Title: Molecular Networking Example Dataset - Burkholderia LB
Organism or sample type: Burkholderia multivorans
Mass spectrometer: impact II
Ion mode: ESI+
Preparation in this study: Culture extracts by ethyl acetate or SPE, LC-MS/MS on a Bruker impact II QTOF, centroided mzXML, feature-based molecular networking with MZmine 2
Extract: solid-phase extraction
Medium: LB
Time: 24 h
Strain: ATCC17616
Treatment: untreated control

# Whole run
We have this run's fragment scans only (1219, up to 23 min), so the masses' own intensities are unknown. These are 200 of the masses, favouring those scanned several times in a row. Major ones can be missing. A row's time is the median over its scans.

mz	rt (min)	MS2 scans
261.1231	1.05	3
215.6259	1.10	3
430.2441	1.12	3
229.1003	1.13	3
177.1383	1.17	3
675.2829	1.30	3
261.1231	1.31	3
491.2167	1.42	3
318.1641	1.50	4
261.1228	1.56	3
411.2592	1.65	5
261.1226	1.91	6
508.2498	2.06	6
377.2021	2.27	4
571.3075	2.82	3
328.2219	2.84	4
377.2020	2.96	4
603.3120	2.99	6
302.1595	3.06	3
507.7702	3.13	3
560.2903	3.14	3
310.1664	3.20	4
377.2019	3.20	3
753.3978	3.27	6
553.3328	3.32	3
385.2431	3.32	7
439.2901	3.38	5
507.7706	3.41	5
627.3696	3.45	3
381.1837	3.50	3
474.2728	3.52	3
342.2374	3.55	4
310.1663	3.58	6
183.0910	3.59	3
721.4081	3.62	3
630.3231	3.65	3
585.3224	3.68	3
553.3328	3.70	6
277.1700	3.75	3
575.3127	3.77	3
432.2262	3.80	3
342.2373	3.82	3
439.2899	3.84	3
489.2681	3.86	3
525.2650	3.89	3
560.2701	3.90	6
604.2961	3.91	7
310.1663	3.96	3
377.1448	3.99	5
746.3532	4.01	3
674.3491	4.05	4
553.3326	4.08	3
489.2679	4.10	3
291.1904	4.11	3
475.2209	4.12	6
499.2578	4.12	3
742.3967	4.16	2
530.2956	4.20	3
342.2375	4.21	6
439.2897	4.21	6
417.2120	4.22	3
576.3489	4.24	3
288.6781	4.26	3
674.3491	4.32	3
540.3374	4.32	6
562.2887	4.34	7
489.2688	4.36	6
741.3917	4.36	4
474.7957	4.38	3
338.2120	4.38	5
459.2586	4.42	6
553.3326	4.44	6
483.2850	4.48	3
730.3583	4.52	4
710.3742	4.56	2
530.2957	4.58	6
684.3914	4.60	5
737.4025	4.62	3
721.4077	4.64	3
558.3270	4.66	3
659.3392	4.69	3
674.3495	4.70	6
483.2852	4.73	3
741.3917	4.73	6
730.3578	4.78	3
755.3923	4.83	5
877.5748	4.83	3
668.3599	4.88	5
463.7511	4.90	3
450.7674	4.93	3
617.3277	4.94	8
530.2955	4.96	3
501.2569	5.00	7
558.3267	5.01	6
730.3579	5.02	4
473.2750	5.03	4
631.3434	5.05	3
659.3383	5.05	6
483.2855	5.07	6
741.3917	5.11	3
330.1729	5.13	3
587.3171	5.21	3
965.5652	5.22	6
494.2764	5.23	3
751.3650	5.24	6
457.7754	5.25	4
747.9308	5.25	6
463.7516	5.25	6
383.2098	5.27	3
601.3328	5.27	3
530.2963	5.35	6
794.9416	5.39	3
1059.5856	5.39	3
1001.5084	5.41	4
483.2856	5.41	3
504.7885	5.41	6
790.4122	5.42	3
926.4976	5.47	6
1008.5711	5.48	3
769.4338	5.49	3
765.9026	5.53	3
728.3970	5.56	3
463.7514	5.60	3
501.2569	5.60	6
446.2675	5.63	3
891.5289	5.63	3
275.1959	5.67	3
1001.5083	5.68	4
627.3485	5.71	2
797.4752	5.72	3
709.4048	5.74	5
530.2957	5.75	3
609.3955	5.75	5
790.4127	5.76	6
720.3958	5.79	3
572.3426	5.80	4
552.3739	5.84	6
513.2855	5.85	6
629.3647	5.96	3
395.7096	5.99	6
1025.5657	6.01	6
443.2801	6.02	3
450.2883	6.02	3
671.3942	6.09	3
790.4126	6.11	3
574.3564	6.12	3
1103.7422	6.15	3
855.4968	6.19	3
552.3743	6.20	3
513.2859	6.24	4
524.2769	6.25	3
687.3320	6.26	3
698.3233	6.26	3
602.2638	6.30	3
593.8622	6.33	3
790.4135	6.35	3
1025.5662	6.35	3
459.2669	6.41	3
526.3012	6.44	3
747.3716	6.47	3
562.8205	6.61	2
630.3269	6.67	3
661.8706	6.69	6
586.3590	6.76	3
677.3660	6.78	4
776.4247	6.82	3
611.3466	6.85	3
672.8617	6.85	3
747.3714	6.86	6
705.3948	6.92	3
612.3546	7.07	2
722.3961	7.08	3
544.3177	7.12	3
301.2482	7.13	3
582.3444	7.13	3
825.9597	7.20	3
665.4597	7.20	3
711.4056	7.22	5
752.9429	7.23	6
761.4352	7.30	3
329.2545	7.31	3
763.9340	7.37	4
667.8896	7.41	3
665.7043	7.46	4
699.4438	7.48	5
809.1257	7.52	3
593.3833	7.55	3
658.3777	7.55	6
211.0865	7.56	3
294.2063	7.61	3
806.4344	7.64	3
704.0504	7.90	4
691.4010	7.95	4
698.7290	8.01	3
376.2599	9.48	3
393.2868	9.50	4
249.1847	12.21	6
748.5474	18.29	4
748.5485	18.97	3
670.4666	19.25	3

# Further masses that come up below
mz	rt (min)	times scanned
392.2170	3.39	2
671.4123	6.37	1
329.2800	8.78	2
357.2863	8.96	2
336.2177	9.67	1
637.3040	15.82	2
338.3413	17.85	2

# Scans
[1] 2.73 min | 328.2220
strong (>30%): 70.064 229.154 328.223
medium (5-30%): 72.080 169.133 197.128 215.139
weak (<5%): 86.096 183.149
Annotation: Tentatively Diprotin B, CC(C)CC(NC(=O)C1CCCN1C(=O)C(N)C(C)C)C(=O)O or a related isomer (C16H29N3O4, [M+H]+). (p = 0.52). Likely class: Carboxylic acids and derivatives.
Candidates for C16H29N3O4 [M+H]+, with the chance of each:
  Diprotin B, CC(C)CC(NC(=O)C1CCCN1C(=O)C(N)C(C)C)C(=O)O 0.30
  CCC(C)C(NC(=O)C1CCCN1C(=O)C(N)C(C)C)C(=O)O 0.11
  none of these 0.59
Assigned peaks:
  328.223 precursor
  229.154 C11H21N2O3+ loss of C5H9NO
  215.139 C10H19N2O3+
  197.128 C10H17N2O2+
  169.133 C9H17N2O+
  72.080 C4H10N+
  70.064 C4H8N+

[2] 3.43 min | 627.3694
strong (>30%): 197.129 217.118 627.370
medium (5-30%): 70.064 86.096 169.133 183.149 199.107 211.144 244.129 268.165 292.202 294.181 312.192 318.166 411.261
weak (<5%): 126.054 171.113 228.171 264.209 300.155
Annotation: Tentatively CCC(C)C(NC(=O)C1CCCN1C(=O)C(N)C(C)C)C(=O)NC(C(=O)N1CCCC1C(=O)NC(C(=O)O)C(C)O)C(C)O or a related isomer (C29H50N6O9, [M+H]+). (p = 0.52). Likely class: Polypeptides.
Candidates for C29H50N6O9 [M+H]+, with the chance of each:
  CCC(C)C(NC(=O)C1CCCN1C(=O)C(N)C(C)C)C(=O)NC(C(=O)N1CCCC1C(=O)NC(C(=O)O)C(C)O)C(C)O 0.12
  CC(C)CC(NC(=O)C1CCCN1C(=O)C(N)C(C)C)C(=O)NC(C(=O)N1CCCC1C(=O)NC(C(=O)O)C(C)O)C(C)O (in silico) 0.03
  none of these 0.85
Assigned peaks:
  627.370 precursor
  318.166 C13H24N3O6+
  312.192 C15H26N3O4+
  300.155 C13H22N3O5+
  294.181 C15H24N3O3+
  292.202 C16H26N3O2+
  268.165 C13H22N3O3+
  244.129 C10H18N3O4+
  228.171 C11H22N3O2+
  211.144 C11H19N2O2+
  199.107 C9H15N2O3+
  197.129 C10H17N2O2+
  171.113 C8H15N2O2+
  169.133 C9H17N2O+
  86.096 C5H12N+
  70.064 C4H8N+

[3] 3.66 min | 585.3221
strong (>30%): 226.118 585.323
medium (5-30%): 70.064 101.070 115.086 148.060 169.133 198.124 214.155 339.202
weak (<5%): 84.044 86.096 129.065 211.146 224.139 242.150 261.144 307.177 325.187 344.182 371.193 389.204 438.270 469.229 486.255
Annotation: Tentatively CC(C)CC(NC(=O)C(CCC(N)=O)NC(=O)C1CCCN1C(=O)C(N)C(C)C)C(=O)NC(CCC(=O)O)C(=O)O or a related isomer (C26H44N6O9, [M+H]+). (p = 0.52). Likely class: Polypeptides.
Candidates for C26H44N6O9 [M+H]+, with the chance of each:
  CC(C)CC(NC(=O)C(CCC(N)=O)NC(=O)C1CCCN1C(=O)C(N)C(C)C)C(=O)NC(CCC(=O)O)C(=O)O 0.13
  none of these 0.87
Assigned peaks:
  585.323 precursor
  486.255 C21H36N5O8+ loss of C5H9NO
  469.229 C21H33N4O8+
  339.202 C16H27N4O4+
  325.187 C15H25N4O4+
  242.150 C11H20N3O3+
  226.118 C10H16N3O3+
  224.139 C11H18N3O2+
  214.155 C10H20N3O2+
  198.124 C9H16N3O2+
  169.133 C9H17N2O+
  115.086 C5H11N2O+
  101.070 C4H9N2O+
  86.096 C5H12N+
  84.044 C4H6NO+
  70.064 C4H8N+

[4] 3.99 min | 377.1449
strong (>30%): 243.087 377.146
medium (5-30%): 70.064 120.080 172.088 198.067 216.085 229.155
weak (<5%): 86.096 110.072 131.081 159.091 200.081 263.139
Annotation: Likely Riboflavin, Cc1cc2nc3c(=O)[nH]c(=O)nc-3n(CC(O)C(O)C(O)CO)c2cc1C (C17H20N4O6, [M+H]+). (p = 0.81). Likely class: Pteridines and derivatives.
Candidates for C17H20N4O6 [M+H]+, with the chance of each:
  Riboflavin, Cc1cc2nc3c(=O)[nH]c(=O)nc-3n(CC(O)C(O)C(O)CO)c2cc1C 0.81
  Cc1cc2nc3[nH]c(=O)n(CC(O)C(O)C(O)CO)c(=O)c3nc2cc1C 0.03
  Cc1cccc2c1nc1c(=O)n(C)c(=O)nc-1n2CC(O)C(O)C(O)CO 0.03
  none of these 0.13
Assigned peaks:
  377.146 precursor
  263.139 C14H19N2O3+
  243.087 C12H11N4O2+
  216.085 C9H14NO5+
  200.081 C11H10N3O+
  172.088 C12H12O+•
  159.091 C10H11N2+
  131.081 C5H11N2O2+
  120.080 C8H10N+
  110.072 C5H8N3+
  86.096 C5H12N+
  70.064 C4H8N+

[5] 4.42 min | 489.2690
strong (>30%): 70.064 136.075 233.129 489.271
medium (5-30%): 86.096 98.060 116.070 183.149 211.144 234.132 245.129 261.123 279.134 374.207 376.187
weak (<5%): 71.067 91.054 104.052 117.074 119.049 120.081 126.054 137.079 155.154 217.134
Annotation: Tentatively CC(C)CC(N)C(=O)N1CCCC1C(=O)NC(Cc1ccc(O)cc1)C(=O)N1CCCC1C(=O)O or a related isomer (C25H36N4O6, [M+H]+). (p = 0.55). Likely class: Polypeptides.
Assigned peaks:
  489.271 precursor
  376.187 C19H26N3O5+
  374.207 C20H28N3O4+
  279.134 C14H19N2O4+
  261.123 C14H17N2O3+
  245.129 C14H17N2O2+
  233.129 C13H17N2O2+
  211.144 C11H19N2O2+
  136.075 C8H10NO+
  126.054 C6H8NO2+
  120.081 C8H10N+
  116.070 C5H10NO2+
  98.060 C5H8NO+
  86.096 C5H12N+
  70.064 C4H8N+

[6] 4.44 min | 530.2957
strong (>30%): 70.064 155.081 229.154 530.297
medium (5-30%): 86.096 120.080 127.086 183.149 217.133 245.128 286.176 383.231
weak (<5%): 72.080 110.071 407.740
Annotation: Tentatively CCC(C)C(NC(=O)C1CCCN1C(=O)CNC(=O)C1CCCN1C(=O)C(N)Cc1ccccc1)C(=O)O or a related isomer (C27H39N5O6, [M+H]+). (p = 0.53). Likely class: Polypeptides.
Candidates for C27H39N5O6 [M+H]+, with the chance of each:
  CCC(C)C(NC(=O)C1CCCN1C(=O)CNC(=O)C1CCCN1C(=O)C(N)Cc1ccccc1)C(=O)O 0.40
  CC(C)CC(NC(=O)C1CCCN1C(=O)CNC(=O)C1CCCN1C(=O)C(N)Cc1ccccc1)C(=O)O (in silico) 0.04
  none of these 0.56
Assigned peaks:
  530.297 precursor
  383.231 C23H31N2O3+
  286.176 C13H24N3O4+
  245.128 C14H17N2O2+
  229.154 C11H21N2O3+
  217.133 C13H17N2O+
  155.081 C7H11N2O2+
  127.086 C6H11N2O+
  120.080 C8H10N+
  110.071 C5H8N3+
  86.096 C5H12N+
  72.080 C4H10N+
  70.064 C4H8N+

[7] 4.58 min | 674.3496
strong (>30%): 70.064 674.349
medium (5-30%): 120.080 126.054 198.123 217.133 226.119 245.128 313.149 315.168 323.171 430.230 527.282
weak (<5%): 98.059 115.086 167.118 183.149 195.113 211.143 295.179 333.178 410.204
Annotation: Likely CC(C)C(NC(=O)C(CO)NC(=O)C(CCC(N)=O)NC(=O)C1CCCN1C(=O)C1CCCN1C(=O)C(N)Cc1ccccc1)C(=O)O or a close isomer (C32H47N7O9, [M+H]+). (p = 0.76). Likely class: Polypeptides.
Assigned peaks:
  674.349 precursor
  245.128 C14H17N2O2+
  226.119 C10H16N3O3+
  217.133 C13H17N2O+
  211.143 C11H19N2O2+
  198.123 C9H16N3O2+
  195.113 C10H15N2O2+
  167.118 C9H15N2O+
  126.054 C6H8NO2+
  120.080 C8H10N+
  115.086 C5H11N2O+
  98.059 C5H8NO+
  70.064 C4H8N+

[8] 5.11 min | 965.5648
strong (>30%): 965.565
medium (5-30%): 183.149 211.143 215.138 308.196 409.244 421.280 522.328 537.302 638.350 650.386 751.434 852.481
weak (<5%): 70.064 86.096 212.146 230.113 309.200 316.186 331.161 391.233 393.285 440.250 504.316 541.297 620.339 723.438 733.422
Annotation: Tentatively CCC(C)C(N)C(=O)N1CCCC1C(=O)N1CCCC1C(=O)NC(CC(C)C)C(=O)NC(C(=O)NC(CCC(N)=O)C(=O)NC(C(=O)N1CCCC1C(=O)NC(C(=O)O)C(C)C)C(C)O)C(C)O or a related isomer (C45H76N10O13, [M+H]+). (p = 0.51). Likely class: Polypeptides.
Assigned peaks:
  965.565 precursor
  308.196 C16H26N3O3+
  230.113 C9H16N3O4+
  215.138 C10H19N2O3+
  211.143 C11H19N2O2+
  86.096 C5H12N+
  70.064 C4H8N+

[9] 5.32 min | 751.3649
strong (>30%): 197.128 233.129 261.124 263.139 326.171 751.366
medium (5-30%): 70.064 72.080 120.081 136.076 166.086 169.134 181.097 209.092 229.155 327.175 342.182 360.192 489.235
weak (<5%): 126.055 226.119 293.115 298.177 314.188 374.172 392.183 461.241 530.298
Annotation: Likely CC(C)C(NC(=O)C1CCCN1C(=O)C(N)Cc1ccc(O)cc1)C(=O)NC(CCC(=O)O)C(=O)N1CCCC1C(=O)NC(Cc1ccccc1)C(=O)O or a close isomer (C38H50N6O10, [M+H]+). (p = 0.71).
Assigned peaks:
  751.366 precursor
  326.171 C15H24N3O5+
  263.139 C14H19N2O3+
  261.124 C14H17N2O3+
  233.129 C13H17N2O2+
  229.155 C11H21N2O3+
  209.092 C10H13N2O3+
  197.128 C10H17N2O2+
  181.097 C9H13N2O2+
  169.134 C9H17N2O+
  166.086 C9H12NO2+
  136.076 C8H10NO+
  120.081 C8H10N+
  72.080 C4H10N+
  70.064 C4H8N+

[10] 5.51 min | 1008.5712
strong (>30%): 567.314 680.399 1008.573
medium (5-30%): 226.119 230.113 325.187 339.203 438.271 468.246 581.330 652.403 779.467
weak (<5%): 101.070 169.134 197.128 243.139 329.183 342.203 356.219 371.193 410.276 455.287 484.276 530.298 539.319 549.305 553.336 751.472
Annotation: Tentatively CCC(C)C(NC(=O)C(CCC(=O)O)NC(=O)C(CC(C)C)NC(=O)C(CCC(N)=O)NC(=O)C1CCCN1C(=O)C(N)C(C)C)C(=O)NC(C(=O)N1CCCC1C(=O)NC(CC(N)=O)C(=O)O)C(C)C or a related isomer (C46H77N11O14, [M+H]+). (p = 0.51).
Candidates for C46H77N11O14 [M+H]+, with the chance of each:
  CCC(C)C(NC(=O)C(CCC(=O)O)NC(=O)C(CC(C)C)NC(=O)C(CCC(N)=O)NC(=O)C1CCCN1C(=O)C(N)C(C)C)C(=O)NC(C(=O)N1CCCC1C(=O)NC(CC(N)=O)C(=O)O)C(C)C 0.26
  none of these 0.74
Assigned peaks:
  1008.573 precursor
  226.119 C10H16N3O3+
  197.128 C10H17N2O2+
  169.134 C9H17N2O+
  101.070 C4H9N2O+

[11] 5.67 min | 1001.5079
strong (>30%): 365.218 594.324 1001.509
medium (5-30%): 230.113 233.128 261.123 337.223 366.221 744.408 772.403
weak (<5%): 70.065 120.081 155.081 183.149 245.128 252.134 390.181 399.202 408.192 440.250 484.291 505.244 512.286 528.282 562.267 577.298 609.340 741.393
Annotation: Tentatively CCC(C)C(NC(=O)C1CCCN1C(=O)CNC(=O)C1CCCN1C(=O)C(Cc1ccccc1)NC(=O)C1CCCN1C(=O)C(N)Cc1ccc(O)cc1)C(=O)N1CCCC1C(=O)NC(CC(N)=O)C(=O)O or a related isomer (C50H68N10O12, [M+H]+). (p = 0.51).
Candidates for C50H68N10O12 [M+H]+, with the chance of each:
  CCC(C)C(NC(=O)C1CCCN1C(=O)CNC(=O)C1CCCN1C(=O)C(Cc1ccccc1)NC(=O)C1CCCN1C(=O)C(N)Cc1ccc(O)cc1)C(=O)N1CCCC1C(=O)NC(CC(N)=O)C(=O)O 0.38
  none of these 0.62
Assigned peaks:
  1001.509 precursor
  261.123 C14H17N2O3+
  252.134 C12H18N3O3+
  245.128 C14H17N2O2+
  233.128 C13H17N2O2+
  155.081 C7H11N2O2+
  120.081 C8H10N+
  70.065 C4H8N+

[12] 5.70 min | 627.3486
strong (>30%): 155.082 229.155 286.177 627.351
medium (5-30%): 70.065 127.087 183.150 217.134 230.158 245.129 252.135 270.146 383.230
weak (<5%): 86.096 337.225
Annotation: Likely Isoleucine, L-prolyl-phenylalanyl-prolylglycyl-prolyl-, CCC(C)C(NC(=O)C1CCCN1C(=O)CNC(=O)C1CCCN1C(=O)C(Cc1ccccc1)NC(=O)C1CCCN1)C(=O)O or a close isomer (C32H46N6O7, [M+H]+). (p = 0.71). Likely class: Polypeptides.
Assigned peaks:
  627.351 precursor
  337.225 C22H29N2O+
  229.155 C11H21N2O3+
  217.134 C13H17N2O+
  155.082 C7H11N2O2+
  127.087 C6H11N2O+
  86.096 C5H12N+
  70.065 C4H8N+

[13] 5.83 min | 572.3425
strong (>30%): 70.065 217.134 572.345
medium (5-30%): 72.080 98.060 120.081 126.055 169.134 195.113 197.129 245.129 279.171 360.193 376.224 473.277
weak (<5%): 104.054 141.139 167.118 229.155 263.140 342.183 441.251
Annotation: Tentatively CC(C)CC(NC(=O)C(Cc1ccccc1)NC(=O)C1CCCN1C(=O)C1CCCN1C(=O)C(N)C(C)C)C(=O)O or a related isomer (C30H45N5O6, [M+H]+). (p = 0.62). Likely class: Polypeptides.
Assigned peaks:
  572.345 precursor
  279.171 C18H21N3+•
  217.134 C13H17N2O+
  197.129 C10H17N2O2+
  169.134 C9H17N2O+
  126.055 C6H8NO2+
  120.081 C8H10N+
  98.060 C5H8NO+
  72.080 C4H10N+
  70.065 C4H8N+

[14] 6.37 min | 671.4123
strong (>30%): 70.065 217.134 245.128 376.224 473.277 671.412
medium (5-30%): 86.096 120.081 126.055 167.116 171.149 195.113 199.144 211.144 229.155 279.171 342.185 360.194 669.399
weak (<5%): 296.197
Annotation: Tentatively CC(C)CC(NC(=O)C(Cc1ccccc1)NC(=O)C1CCCN1C(=O)C1CCCN1C(=O)C(NC(=O)C(N)C(C)C)C(C)C)C(=O)O or a related isomer (C35H54N6O7, [M+H]+). (p = 0.59).
Assigned peaks:
  671.412 precursor
  473.277 C25H37N4O5+
  360.194 C24H26NO2+
  342.185 C24H24NO+
  279.171 C15H23N2O3+
  245.128 C14H17N2O2+
  229.155 C11H21N2O3+
  217.134 C13H17N2O+
  211.144 C11H19N2O2+
  199.144 C10H19N2O2+
  195.113 C10H15N2O2+
  171.149 C9H19N2O+
  126.055 C6H8NO2+
  120.081 C8H10N+
  86.096 C5H12N+
  70.065 C4H8N+

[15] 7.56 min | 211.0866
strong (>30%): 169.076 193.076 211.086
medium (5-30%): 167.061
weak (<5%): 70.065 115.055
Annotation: Likely 1-acetyl beta carboline, CC(=O)c1nccc2c1[nH]c1ccccc12 (C13H10N2O, [M+H]+). (p = 0.74).
Candidates for C13H10N2O [M+H]+, with the chance of each:
  1-acetyl beta carboline, CC(=O)c1nccc2c1[nH]c1ccccc12 0.74
  1-(3H-benzo[e]benzimidazol-2-yl)ethanone, CC(=O)c1nc2c(ccc3ccccc32)[nH]1 0.05
  none of these 0.21
Assigned peaks:
  211.086 precursor
  193.076 C13H9N2+ loss of H2O
  169.076 C11H9N2+ loss of C2H2O
  115.055 C9H7+ loss of C4H4N2O

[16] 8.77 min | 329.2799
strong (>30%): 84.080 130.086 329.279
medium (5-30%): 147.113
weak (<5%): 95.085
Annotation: Tentatively Lauroyl Lysine, CCCCCCCCCCCC(=O)NCCCCC(N)C(=O)O or a related isomer (C18H36N2O3, [M+H]+). (p = 0.64). Likely class: Carboxylic acids and derivatives.
Assigned peaks:
  329.279 precursor
  147.113 C6H15N2O2+
  130.086 C6H12NO2+
  95.085 C7H11+
  84.080 C5H10N+

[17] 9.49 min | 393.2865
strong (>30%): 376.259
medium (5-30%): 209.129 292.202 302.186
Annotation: Tentatively CC(C)(C)C(=O)Nc1cc(NC(=O)C(C)(C)C)cc(NC(=O)C(C)(C)C)c1 (C21H33N3O3, [M+NH4]+). (p = 0.65). Likely class: Benzene and substituted derivatives.
Candidates for C21H33N3O3 [M+NH4]+, with the chance of each:
  CC(C)(C)C(=O)Nc1cc(NC(=O)C(C)(C)C)cc(NC(=O)C(C)(C)C)c1 0.65
  N-[3,5-bis(2-methylbutanoylamino)phenyl]-2-methylbutanamide, CCC(C)C(=O)Nc1cc(NC(=O)C(C)CC)cc(NC(=O)C(C)CC)c1 0.05
  none of these 0.30
Assigned peaks:
  376.259 C21H34N3O3+ loss of NH3
  302.186 C19H26O3+•
  292.202 C16H26N3O2+

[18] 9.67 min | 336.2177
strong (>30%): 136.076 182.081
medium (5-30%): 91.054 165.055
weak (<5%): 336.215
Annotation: Likely C10:0 N-Acyl Tyrosine, CCCCCCCCCC(=O)NC(Cc1ccc(O)cc1)C(=O)O (C19H29NO4, [M+H]+). (p = 0.75). Likely class: Carboxylic acids and derivatives.
Candidates for C19H29NO4 [M+H]+, with the chance of each:
  C10:0 N-Acyl Tyrosine, CCCCCCCCCC(=O)NC(Cc1ccc(O)cc1)C(=O)O 0.75
  none of these 0.25
Assigned peaks:
  336.215 precursor
  182.081 C9H12NO3+
  165.055 C9H9O3+
  136.076 C8H10NO+ tyrosine immonium
  91.054 C7H7+ benzyl/tropylium

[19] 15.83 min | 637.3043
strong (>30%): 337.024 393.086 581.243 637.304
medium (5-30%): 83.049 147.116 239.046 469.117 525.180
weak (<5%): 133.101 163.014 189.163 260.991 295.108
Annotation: Tentatively CC(C)(C)c1ccc(OP2(=O)OCC3(CO2)COP(=O)(Oc2ccc(C(C)(C)C)cc2C(C)(C)C)OC3)c(C(C)(C)C)c1 (C33H50O8P2, [M+H]+). (p = 0.64).
Candidates for C33H50O8P2 [M+H]+, with the chance of each:
  CC(C)(C)c1ccc(OP2(=O)OCC3(CO2)COP(=O)(Oc2ccc(C(C)(C)C)cc2C(C)(C)C)OC3)c(C(C)(C)C)c1 0.64
  none of these 0.36
Assigned peaks:
  637.304 precursor
  581.243 C29H43O8P2+ loss of C4H8
  525.180 C25H35O8P2+
  469.117 C21H27O8P2+
  393.086 C15H23O8P2+
  295.108 C15H20O4P+
  239.046 C11H12O4P+
  189.163 C14H21+
  163.014 C5H8O4P+
  147.116 C11H15+
  83.049 C5H7O+

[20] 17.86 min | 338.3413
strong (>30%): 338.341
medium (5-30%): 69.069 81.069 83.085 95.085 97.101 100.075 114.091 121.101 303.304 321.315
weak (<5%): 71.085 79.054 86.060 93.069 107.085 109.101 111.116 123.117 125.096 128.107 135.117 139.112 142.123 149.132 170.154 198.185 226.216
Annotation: Lipid FA 22:1 amide (C22H43NO, [M+H]+), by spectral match. Double-bond position and branching are not determined. Belongs to fatty acid amide.
Assigned peaks:
  338.341 precursor
  321.315 C22H41O+ loss of NH3
  303.304 C22H39+ loss of H2O + NH3
  226.216 C14H28NO+
  198.185 C12H24NO+
  170.154 C10H20NO+
  149.132 C11H17+
  142.123 C8H16NO+
  139.112 C9H15O+
  135.117 C10H15+
  128.107 C7H14NO+
  125.096 C8H13O+
  123.117 C9H15+
  121.101 C9H13+
  114.091 C6H12NO+
  111.116 C8H15+
  109.101 C8H13+
  107.085 C8H11+
  100.075 C5H10NO+
  97.101 C7H13+
  95.085 C7H11+
  93.069 C7H9+
  86.060 C4H8NO+
  83.085 C6H11+
  81.069 C6H9+

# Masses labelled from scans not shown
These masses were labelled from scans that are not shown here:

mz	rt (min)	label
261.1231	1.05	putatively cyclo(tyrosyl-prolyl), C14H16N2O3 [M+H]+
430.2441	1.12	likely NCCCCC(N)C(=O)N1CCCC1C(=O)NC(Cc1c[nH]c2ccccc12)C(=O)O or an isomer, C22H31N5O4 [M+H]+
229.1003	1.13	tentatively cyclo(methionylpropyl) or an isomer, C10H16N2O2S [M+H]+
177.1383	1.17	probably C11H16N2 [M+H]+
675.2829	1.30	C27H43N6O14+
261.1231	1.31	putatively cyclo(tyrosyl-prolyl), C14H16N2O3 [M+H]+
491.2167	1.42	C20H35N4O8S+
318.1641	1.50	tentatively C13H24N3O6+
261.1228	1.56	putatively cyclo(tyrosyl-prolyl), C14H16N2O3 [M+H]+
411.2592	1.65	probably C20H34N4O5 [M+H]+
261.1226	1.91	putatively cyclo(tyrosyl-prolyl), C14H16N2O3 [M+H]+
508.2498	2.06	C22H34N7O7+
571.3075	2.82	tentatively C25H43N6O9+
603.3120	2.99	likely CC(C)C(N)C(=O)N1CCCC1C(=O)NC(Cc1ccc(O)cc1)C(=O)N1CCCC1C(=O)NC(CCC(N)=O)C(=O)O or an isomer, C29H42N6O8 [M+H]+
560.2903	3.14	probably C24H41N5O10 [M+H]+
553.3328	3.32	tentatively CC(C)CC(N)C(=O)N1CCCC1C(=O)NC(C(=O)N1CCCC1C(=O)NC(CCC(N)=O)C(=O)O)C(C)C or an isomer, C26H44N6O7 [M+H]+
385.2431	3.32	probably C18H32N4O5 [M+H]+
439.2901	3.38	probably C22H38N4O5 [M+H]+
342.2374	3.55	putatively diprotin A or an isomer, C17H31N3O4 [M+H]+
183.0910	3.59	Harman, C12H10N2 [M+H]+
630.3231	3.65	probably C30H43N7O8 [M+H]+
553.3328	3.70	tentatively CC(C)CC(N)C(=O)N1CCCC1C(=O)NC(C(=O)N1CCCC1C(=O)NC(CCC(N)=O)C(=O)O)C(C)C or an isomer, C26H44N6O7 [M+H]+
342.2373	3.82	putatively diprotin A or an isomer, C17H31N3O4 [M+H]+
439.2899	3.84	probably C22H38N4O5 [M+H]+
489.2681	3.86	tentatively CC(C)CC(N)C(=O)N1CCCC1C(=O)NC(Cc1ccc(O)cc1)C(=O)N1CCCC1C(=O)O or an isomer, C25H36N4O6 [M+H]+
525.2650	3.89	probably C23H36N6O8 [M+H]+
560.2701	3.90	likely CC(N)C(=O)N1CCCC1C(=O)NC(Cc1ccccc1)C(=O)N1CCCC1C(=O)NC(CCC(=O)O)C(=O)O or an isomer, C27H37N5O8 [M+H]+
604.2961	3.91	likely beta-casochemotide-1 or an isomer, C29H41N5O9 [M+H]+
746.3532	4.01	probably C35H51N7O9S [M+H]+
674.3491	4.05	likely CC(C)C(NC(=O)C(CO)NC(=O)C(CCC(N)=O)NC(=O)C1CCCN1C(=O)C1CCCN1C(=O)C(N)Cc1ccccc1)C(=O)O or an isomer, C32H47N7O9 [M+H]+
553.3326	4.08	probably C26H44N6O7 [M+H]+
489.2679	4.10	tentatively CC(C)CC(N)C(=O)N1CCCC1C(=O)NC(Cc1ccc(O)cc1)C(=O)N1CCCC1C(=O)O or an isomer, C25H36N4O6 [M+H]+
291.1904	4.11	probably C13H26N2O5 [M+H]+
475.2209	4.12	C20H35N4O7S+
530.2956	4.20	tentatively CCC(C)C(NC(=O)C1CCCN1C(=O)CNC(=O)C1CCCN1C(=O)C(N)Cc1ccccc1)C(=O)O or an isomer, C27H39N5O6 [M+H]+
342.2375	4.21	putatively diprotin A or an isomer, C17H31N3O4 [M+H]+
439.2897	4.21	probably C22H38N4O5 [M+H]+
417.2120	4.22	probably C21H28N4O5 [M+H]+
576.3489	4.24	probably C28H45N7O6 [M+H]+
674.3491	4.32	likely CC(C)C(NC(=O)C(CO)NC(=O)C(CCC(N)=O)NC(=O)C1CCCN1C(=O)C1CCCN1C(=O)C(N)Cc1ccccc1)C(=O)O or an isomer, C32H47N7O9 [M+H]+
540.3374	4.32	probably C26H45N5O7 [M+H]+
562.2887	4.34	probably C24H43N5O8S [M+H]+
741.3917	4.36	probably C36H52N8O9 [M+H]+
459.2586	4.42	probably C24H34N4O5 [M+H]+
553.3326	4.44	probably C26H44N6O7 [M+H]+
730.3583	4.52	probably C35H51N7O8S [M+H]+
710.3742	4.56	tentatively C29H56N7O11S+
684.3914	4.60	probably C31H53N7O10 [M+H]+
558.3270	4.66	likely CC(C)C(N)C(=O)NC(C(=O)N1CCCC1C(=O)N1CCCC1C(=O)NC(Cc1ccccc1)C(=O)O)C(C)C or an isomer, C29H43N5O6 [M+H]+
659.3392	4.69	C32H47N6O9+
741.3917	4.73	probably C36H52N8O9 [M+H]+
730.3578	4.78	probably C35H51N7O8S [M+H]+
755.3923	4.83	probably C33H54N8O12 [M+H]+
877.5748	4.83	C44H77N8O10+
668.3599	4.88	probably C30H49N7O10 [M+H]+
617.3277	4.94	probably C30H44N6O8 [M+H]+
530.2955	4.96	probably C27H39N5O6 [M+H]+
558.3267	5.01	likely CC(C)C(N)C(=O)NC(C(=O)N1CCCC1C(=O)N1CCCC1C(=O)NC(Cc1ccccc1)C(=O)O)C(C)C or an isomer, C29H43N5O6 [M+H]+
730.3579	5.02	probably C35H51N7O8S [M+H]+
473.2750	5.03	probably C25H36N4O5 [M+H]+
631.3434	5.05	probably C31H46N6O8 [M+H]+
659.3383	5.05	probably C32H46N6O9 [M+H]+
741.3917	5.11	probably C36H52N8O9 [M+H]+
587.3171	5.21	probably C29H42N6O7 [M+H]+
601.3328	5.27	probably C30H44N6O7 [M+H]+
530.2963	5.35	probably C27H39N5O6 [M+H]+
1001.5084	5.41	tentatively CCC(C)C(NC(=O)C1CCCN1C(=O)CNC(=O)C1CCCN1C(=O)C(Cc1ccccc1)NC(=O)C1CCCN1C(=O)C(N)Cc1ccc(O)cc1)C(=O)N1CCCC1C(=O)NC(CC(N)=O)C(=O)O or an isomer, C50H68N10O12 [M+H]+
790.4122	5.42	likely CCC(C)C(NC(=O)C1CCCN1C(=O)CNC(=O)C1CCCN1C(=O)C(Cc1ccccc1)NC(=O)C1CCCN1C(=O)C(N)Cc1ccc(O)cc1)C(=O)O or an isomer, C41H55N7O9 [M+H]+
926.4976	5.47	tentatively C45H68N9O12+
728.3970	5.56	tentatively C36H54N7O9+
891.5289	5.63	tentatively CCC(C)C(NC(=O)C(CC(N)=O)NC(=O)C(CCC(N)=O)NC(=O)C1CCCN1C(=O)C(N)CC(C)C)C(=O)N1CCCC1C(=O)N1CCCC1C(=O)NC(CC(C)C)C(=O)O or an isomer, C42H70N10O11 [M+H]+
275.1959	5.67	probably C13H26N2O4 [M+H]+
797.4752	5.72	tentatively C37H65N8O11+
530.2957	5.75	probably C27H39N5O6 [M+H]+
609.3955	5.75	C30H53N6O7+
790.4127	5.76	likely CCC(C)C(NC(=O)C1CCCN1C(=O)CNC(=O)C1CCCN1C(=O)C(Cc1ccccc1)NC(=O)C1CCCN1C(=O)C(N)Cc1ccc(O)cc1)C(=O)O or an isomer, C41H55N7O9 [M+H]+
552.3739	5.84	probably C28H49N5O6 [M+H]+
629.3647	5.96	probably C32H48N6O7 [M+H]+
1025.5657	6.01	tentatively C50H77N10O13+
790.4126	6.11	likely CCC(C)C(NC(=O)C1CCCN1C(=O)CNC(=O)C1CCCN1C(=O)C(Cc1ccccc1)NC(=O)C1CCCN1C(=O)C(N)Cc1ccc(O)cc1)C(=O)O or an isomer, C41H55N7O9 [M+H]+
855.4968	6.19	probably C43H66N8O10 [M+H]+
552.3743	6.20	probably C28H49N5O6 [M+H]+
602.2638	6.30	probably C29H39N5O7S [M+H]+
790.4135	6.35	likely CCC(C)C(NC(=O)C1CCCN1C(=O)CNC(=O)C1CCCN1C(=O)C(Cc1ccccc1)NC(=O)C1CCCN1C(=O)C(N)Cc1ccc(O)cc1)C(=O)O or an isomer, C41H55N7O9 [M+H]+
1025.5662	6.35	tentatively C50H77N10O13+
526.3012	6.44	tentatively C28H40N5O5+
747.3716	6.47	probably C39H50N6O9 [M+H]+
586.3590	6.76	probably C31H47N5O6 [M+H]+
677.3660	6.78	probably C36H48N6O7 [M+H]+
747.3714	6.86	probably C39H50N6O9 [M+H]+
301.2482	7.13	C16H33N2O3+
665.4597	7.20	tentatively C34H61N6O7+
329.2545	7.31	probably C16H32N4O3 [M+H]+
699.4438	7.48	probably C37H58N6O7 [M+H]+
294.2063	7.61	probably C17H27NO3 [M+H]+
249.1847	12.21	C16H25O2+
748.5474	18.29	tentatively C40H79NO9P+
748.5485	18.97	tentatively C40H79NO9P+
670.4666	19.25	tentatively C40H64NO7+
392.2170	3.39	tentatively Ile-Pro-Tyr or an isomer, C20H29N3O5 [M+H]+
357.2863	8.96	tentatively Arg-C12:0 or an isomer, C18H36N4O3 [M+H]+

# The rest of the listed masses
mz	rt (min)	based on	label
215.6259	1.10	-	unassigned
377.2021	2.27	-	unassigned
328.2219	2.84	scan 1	tentatively Diprotin B or an isomer, C16H29N3O4 [M+H]+
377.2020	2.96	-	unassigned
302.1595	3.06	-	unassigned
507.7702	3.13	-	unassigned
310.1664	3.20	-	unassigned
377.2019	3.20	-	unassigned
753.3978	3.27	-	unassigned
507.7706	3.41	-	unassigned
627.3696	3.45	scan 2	tentatively CCC(C)C(NC(=O)C1CCCN1C(=O)C(N)C(C)C)C(=O)NC(C(=O)N1CCCC1C(=O)NC(C(=O)O)C(C)O)C(C)O or an isomer, C29H50N6O9 [M+H]+
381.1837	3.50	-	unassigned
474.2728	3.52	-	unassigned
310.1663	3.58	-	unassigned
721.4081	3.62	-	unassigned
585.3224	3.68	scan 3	tentatively CC(C)CC(NC(=O)C(CCC(N)=O)NC(=O)C1CCCN1C(=O)C(N)C(C)C)C(=O)NC(CCC(=O)O)C(=O)O or an isomer, C26H44N6O9 [M+H]+
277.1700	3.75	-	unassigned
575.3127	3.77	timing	probably [M+Na]+ of the molecule that gives 553.3328 (C26H44N6O7)
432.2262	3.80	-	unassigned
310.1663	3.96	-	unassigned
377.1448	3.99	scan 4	likely Riboflavin, C17H20N4O6 [M+H]+
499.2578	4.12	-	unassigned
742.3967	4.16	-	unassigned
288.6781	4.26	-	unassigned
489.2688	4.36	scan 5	tentatively CC(C)CC(N)C(=O)N1CCCC1C(=O)NC(Cc1ccc(O)cc1)C(=O)N1CCCC1C(=O)O or an isomer, C25H36N4O6 [M+H]+
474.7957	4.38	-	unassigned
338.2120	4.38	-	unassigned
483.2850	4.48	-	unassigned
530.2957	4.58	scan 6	tentatively CCC(C)C(NC(=O)C1CCCN1C(=O)CNC(=O)C1CCCN1C(=O)C(N)Cc1ccccc1)C(=O)O or an isomer, C27H39N5O6 [M+H]+
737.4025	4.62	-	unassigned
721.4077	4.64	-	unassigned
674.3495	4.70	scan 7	likely CC(C)C(NC(=O)C(CO)NC(=O)C(CCC(N)=O)NC(=O)C1CCCN1C(=O)C1CCCN1C(=O)C(N)Cc1ccccc1)C(=O)O or an isomer, C32H47N7O9 [M+H]+
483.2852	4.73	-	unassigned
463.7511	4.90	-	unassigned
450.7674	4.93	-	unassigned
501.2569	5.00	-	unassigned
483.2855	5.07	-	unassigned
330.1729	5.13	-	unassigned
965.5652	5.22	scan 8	tentatively CCC(C)C(N)C(=O)N1CCCC1C(=O)N1CCCC1C(=O)NC(CC(C)C)C(=O)NC(C(=O)NC(CCC(N)=O)C(=O)NC(C(=O)N1CCCC1C(=O)NC(C(=O)O)C(C)C)C(C)O)C(C)O or an isomer, C45H76N10O13 [M+H]+
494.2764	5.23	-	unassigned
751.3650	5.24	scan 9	likely CC(C)C(NC(=O)C1CCCN1C(=O)C(N)Cc1ccc(O)cc1)C(=O)NC(CCC(=O)O)C(=O)N1CCCC1C(=O)NC(Cc1ccccc1)C(=O)O or an isomer, C38H50N6O10 [M+H]+
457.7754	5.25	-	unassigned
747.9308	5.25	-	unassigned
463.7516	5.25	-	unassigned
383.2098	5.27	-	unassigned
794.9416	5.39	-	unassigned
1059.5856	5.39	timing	probably [2M+H]+ of the molecule that gives 530.2963 (C27H39N5O6)
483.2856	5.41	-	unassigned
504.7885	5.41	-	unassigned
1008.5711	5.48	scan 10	tentatively CCC(C)C(NC(=O)C(CCC(=O)O)NC(=O)C(CC(C)C)NC(=O)C(CCC(N)=O)NC(=O)C1CCCN1C(=O)C(N)C(C)C)C(=O)NC(C(=O)N1CCCC1C(=O)NC(CC(N)=O)C(=O)O)C(C)C or an isomer, C46H77N11O14 [M+H]+
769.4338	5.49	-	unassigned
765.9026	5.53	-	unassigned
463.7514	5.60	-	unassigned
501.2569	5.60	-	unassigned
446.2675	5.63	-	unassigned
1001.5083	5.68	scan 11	tentatively CCC(C)C(NC(=O)C1CCCN1C(=O)CNC(=O)C1CCCN1C(=O)C(Cc1ccccc1)NC(=O)C1CCCN1C(=O)C(N)Cc1ccc(O)cc1)C(=O)N1CCCC1C(=O)NC(CC(N)=O)C(=O)O or an isomer, C50H68N10O12 [M+H]+
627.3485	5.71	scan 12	likely Isoleucine, L-prolyl-phenylalanyl-prolylglycyl-prolyl- or an isomer, C32H46N6O7 [M+H]+
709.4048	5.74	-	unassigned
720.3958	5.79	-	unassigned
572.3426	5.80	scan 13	tentatively CC(C)CC(NC(=O)C(Cc1ccccc1)NC(=O)C1CCCN1C(=O)C1CCCN1C(=O)C(N)C(C)C)C(=O)O or an isomer, C30H45N5O6 [M+H]+
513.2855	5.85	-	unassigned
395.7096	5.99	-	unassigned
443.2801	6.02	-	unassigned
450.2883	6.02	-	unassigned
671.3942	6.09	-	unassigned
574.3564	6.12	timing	probably [M+Na]+ of the molecule that gives 552.3743 (C28H49N5O6)
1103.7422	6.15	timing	probably [2M+H]+ of the molecule that gives 552.3743 (C28H49N5O6)
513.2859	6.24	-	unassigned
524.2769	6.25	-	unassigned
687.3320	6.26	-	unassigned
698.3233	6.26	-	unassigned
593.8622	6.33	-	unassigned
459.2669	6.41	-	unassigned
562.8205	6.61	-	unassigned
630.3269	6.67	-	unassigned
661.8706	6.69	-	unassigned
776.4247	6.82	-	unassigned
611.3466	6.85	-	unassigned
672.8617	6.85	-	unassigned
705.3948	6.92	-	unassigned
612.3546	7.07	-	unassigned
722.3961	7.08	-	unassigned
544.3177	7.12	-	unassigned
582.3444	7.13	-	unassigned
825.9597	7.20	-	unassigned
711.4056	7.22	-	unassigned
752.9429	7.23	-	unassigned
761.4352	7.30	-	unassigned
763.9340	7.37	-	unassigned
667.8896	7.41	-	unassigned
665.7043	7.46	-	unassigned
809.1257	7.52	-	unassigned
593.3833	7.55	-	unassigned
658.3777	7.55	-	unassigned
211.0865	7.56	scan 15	likely 1-acetyl beta carboline, C13H10N2O [M+H]+
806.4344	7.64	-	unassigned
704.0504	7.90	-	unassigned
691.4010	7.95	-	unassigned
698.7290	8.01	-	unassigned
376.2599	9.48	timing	probably [M+H]+ of the molecule that gives 393.2868 (C21H33N3O3), usually a lab contaminant
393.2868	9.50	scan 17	tentatively CC(C)(C)C(=O)Nc1cc(NC(=O)C(C)(C)C)cc(NC(=O)C(C)(C)C)c1, C21H33N3O3 [M+NH4]+, usually a lab contaminant
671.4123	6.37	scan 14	tentatively CC(C)CC(NC(=O)C(Cc1ccccc1)NC(=O)C1CCCN1C(=O)C1CCCN1C(=O)C(NC(=O)C(N)C(C)C)C(C)C)C(=O)O or an isomer, C35H54N6O7 [M+H]+
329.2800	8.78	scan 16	tentatively Lauroyl Lysine or an isomer, C18H36N2O3 [M+H]+
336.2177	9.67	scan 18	likely C10:0 N-Acyl Tyrosine, C19H29NO4 [M+H]+
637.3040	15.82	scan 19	tentatively CC(C)(C)c1ccc(OP2(=O)OCC3(CO2)COP(=O)(Oc2ccc(C(C)(C)C)cc2C(C)(C)C)OC3)c(C(C)(C)C)c1, C33H50O8P2 [M+H]+, usually a lab contaminant
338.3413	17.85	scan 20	putatively FA 22:1 amide, C22H43NO [M+H]+, usually a lab contaminant

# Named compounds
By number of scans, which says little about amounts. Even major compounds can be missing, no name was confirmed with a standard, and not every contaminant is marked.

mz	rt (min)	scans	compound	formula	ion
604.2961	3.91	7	likely beta-casochemotide-1 or an isomer	C29H41N5O9	[M+H]+
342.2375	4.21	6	putatively diprotin A or an isomer	C17H31N3O4	[M+H]+
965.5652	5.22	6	tentatively CCC(C)C(N)C(=O)N1CCCC1C(=O)N1CCCC1C(=O)NC(CC(C)C)C(=O)NC(C(=O)NC(CCC(N)=O)C(=O)NC(C(=O)N1CCCC1C(=O)NC(C(=O)O)C(C)C)C(C)O)C(C)O or an isomer	C45H76N10O13	[M+H]+
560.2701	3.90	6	likely CC(N)C(=O)N1CCCC1C(=O)NC(Cc1ccccc1)C(=O)N1CCCC1C(=O)NC(CCC(=O)O)C(=O)O or an isomer	C27H37N5O8	[M+H]+
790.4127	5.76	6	likely CCC(C)C(NC(=O)C1CCCN1C(=O)CNC(=O)C1CCCN1C(=O)C(Cc1ccccc1)NC(=O)C1CCCN1C(=O)C(N)Cc1ccc(O)cc1)C(=O)O or an isomer	C41H55N7O9	[M+H]+
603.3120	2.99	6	likely CC(C)C(N)C(=O)N1CCCC1C(=O)NC(Cc1ccc(O)cc1)C(=O)N1CCCC1C(=O)NC(CCC(N)=O)C(=O)O or an isomer	C29H42N6O8	[M+H]+
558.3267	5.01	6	likely CC(C)C(N)C(=O)NC(C(=O)N1CCCC1C(=O)N1CCCC1C(=O)NC(Cc1ccccc1)C(=O)O)C(C)C or an isomer	C29H43N5O6	[M+H]+
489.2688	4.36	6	tentatively CC(C)CC(N)C(=O)N1CCCC1C(=O)NC(Cc1ccc(O)cc1)C(=O)N1CCCC1C(=O)O or an isomer	C25H36N4O6	[M+H]+
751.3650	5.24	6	likely CC(C)C(NC(=O)C1CCCN1C(=O)C(N)Cc1ccc(O)cc1)C(=O)NC(CCC(=O)O)C(=O)N1CCCC1C(=O)NC(Cc1ccccc1)C(=O)O or an isomer	C38H50N6O10	[M+H]+
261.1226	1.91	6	putatively cyclo(tyrosyl-prolyl)	C14H16N2O3	[M+H]+
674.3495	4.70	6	likely CC(C)C(NC(=O)C(CO)NC(=O)C(CCC(N)=O)NC(=O)C1CCCN1C(=O)C1CCCN1C(=O)C(N)Cc1ccccc1)C(=O)O or an isomer	C32H47N7O9	[M+H]+
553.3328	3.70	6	tentatively CC(C)CC(N)C(=O)N1CCCC1C(=O)NC(C(=O)N1CCCC1C(=O)NC(CCC(N)=O)C(=O)O)C(C)C or an isomer	C26H44N6O7	[M+H]+
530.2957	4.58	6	tentatively CCC(C)C(NC(=O)C1CCCN1C(=O)CNC(=O)C1CCCN1C(=O)C(N)Cc1ccccc1)C(=O)O or an isomer	C27H39N5O6	[M+H]+
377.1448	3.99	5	likely Riboflavin	C17H20N4O6	[M+H]+
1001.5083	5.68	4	tentatively CCC(C)C(NC(=O)C1CCCN1C(=O)CNC(=O)C1CCCN1C(=O)C(Cc1ccccc1)NC(=O)C1CCCN1C(=O)C(N)Cc1ccc(O)cc1)C(=O)N1CCCC1C(=O)NC(CC(N)=O)C(=O)O or an isomer	C50H68N10O12	[M+H]+
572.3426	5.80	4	tentatively CC(C)CC(NC(=O)C(Cc1ccccc1)NC(=O)C1CCCN1C(=O)C1CCCN1C(=O)C(N)C(C)C)C(=O)O or an isomer	C30H45N5O6	[M+H]+
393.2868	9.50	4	tentatively CC(C)(C)C(=O)Nc1cc(NC(=O)C(C)(C)C)cc(NC(=O)C(C)(C)C)c1, usually a lab contaminant	C21H33N3O3	[M+NH4]+
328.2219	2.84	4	tentatively Diprotin B or an isomer	C16H29N3O4	[M+H]+
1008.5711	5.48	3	tentatively CCC(C)C(NC(=O)C(CCC(=O)O)NC(=O)C(CC(C)C)NC(=O)C(CCC(N)=O)NC(=O)C1CCCN1C(=O)C(N)C(C)C)C(=O)NC(C(=O)N1CCCC1C(=O)NC(CC(N)=O)C(=O)O)C(C)C or an isomer	C46H77N11O14	[M+H]+
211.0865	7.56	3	likely 1-acetyl beta carboline	C13H10N2O	[M+H]+
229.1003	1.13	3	tentatively cyclo(methionylpropyl) or an isomer	C10H16N2O2S	[M+H]+
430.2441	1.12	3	likely NCCCCC(N)C(=O)N1CCCC1C(=O)NC(Cc1c[nH]c2ccccc12)C(=O)O or an isomer	C22H31N5O4	[M+H]+
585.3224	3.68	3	tentatively CC(C)CC(NC(=O)C(CCC(N)=O)NC(=O)C1CCCN1C(=O)C(N)C(C)C)C(=O)NC(CCC(=O)O)C(=O)O or an isomer	C26H44N6O9	[M+H]+
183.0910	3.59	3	Harman	C12H10N2	[M+H]+
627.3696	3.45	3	tentatively CCC(C)C(NC(=O)C1CCCN1C(=O)C(N)C(C)C)C(=O)NC(C(=O)N1CCCC1C(=O)NC(C(=O)O)C(C)O)C(C)O or an isomer	C29H50N6O9	[M+H]+
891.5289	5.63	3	tentatively CCC(C)C(NC(=O)C(CC(N)=O)NC(=O)C(CCC(N)=O)NC(=O)C1CCCN1C(=O)C(N)CC(C)C)C(=O)N1CCCC1C(=O)N1CCCC1C(=O)NC(CC(C)C)C(=O)O or an isomer	C42H70N10O11	[M+H]+
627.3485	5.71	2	likely Isoleucine, L-prolyl-phenylalanyl-prolylglycyl-prolyl- or an isomer	C32H46N6O7	[M+H]+
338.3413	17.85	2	putatively FA 22:1 amide, usually a lab contaminant	C22H43NO	[M+H]+
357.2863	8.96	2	tentatively Arg-C12:0 or an isomer	C18H36N4O3	[M+H]+
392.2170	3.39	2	tentatively Ile-Pro-Tyr or an isomer	C20H29N3O5	[M+H]+
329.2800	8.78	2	tentatively Lauroyl Lysine or an isomer	C18H36N2O3	[M+H]+
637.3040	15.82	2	tentatively CC(C)(C)c1ccc(OP2(=O)OCC3(CO2)COP(=O)(Oc2ccc(C(C)(C)C)cc2C(C)(C)C)OC3)c(C(C)(C)C)c1, usually a lab contaminant	C33H50O8P2	[M+H]+
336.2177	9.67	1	likely C10:0 N-Acyl Tyrosine	C19H29NO4	[M+H]+
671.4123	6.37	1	tentatively CC(C)CC(NC(=O)C(Cc1ccccc1)NC(=O)C1CCCN1C(=O)C1CCCN1C(=O)C(NC(=O)C(N)C(C)C)C(C)C)C(=O)O or an isomer	C35H54N6O7	[M+H]+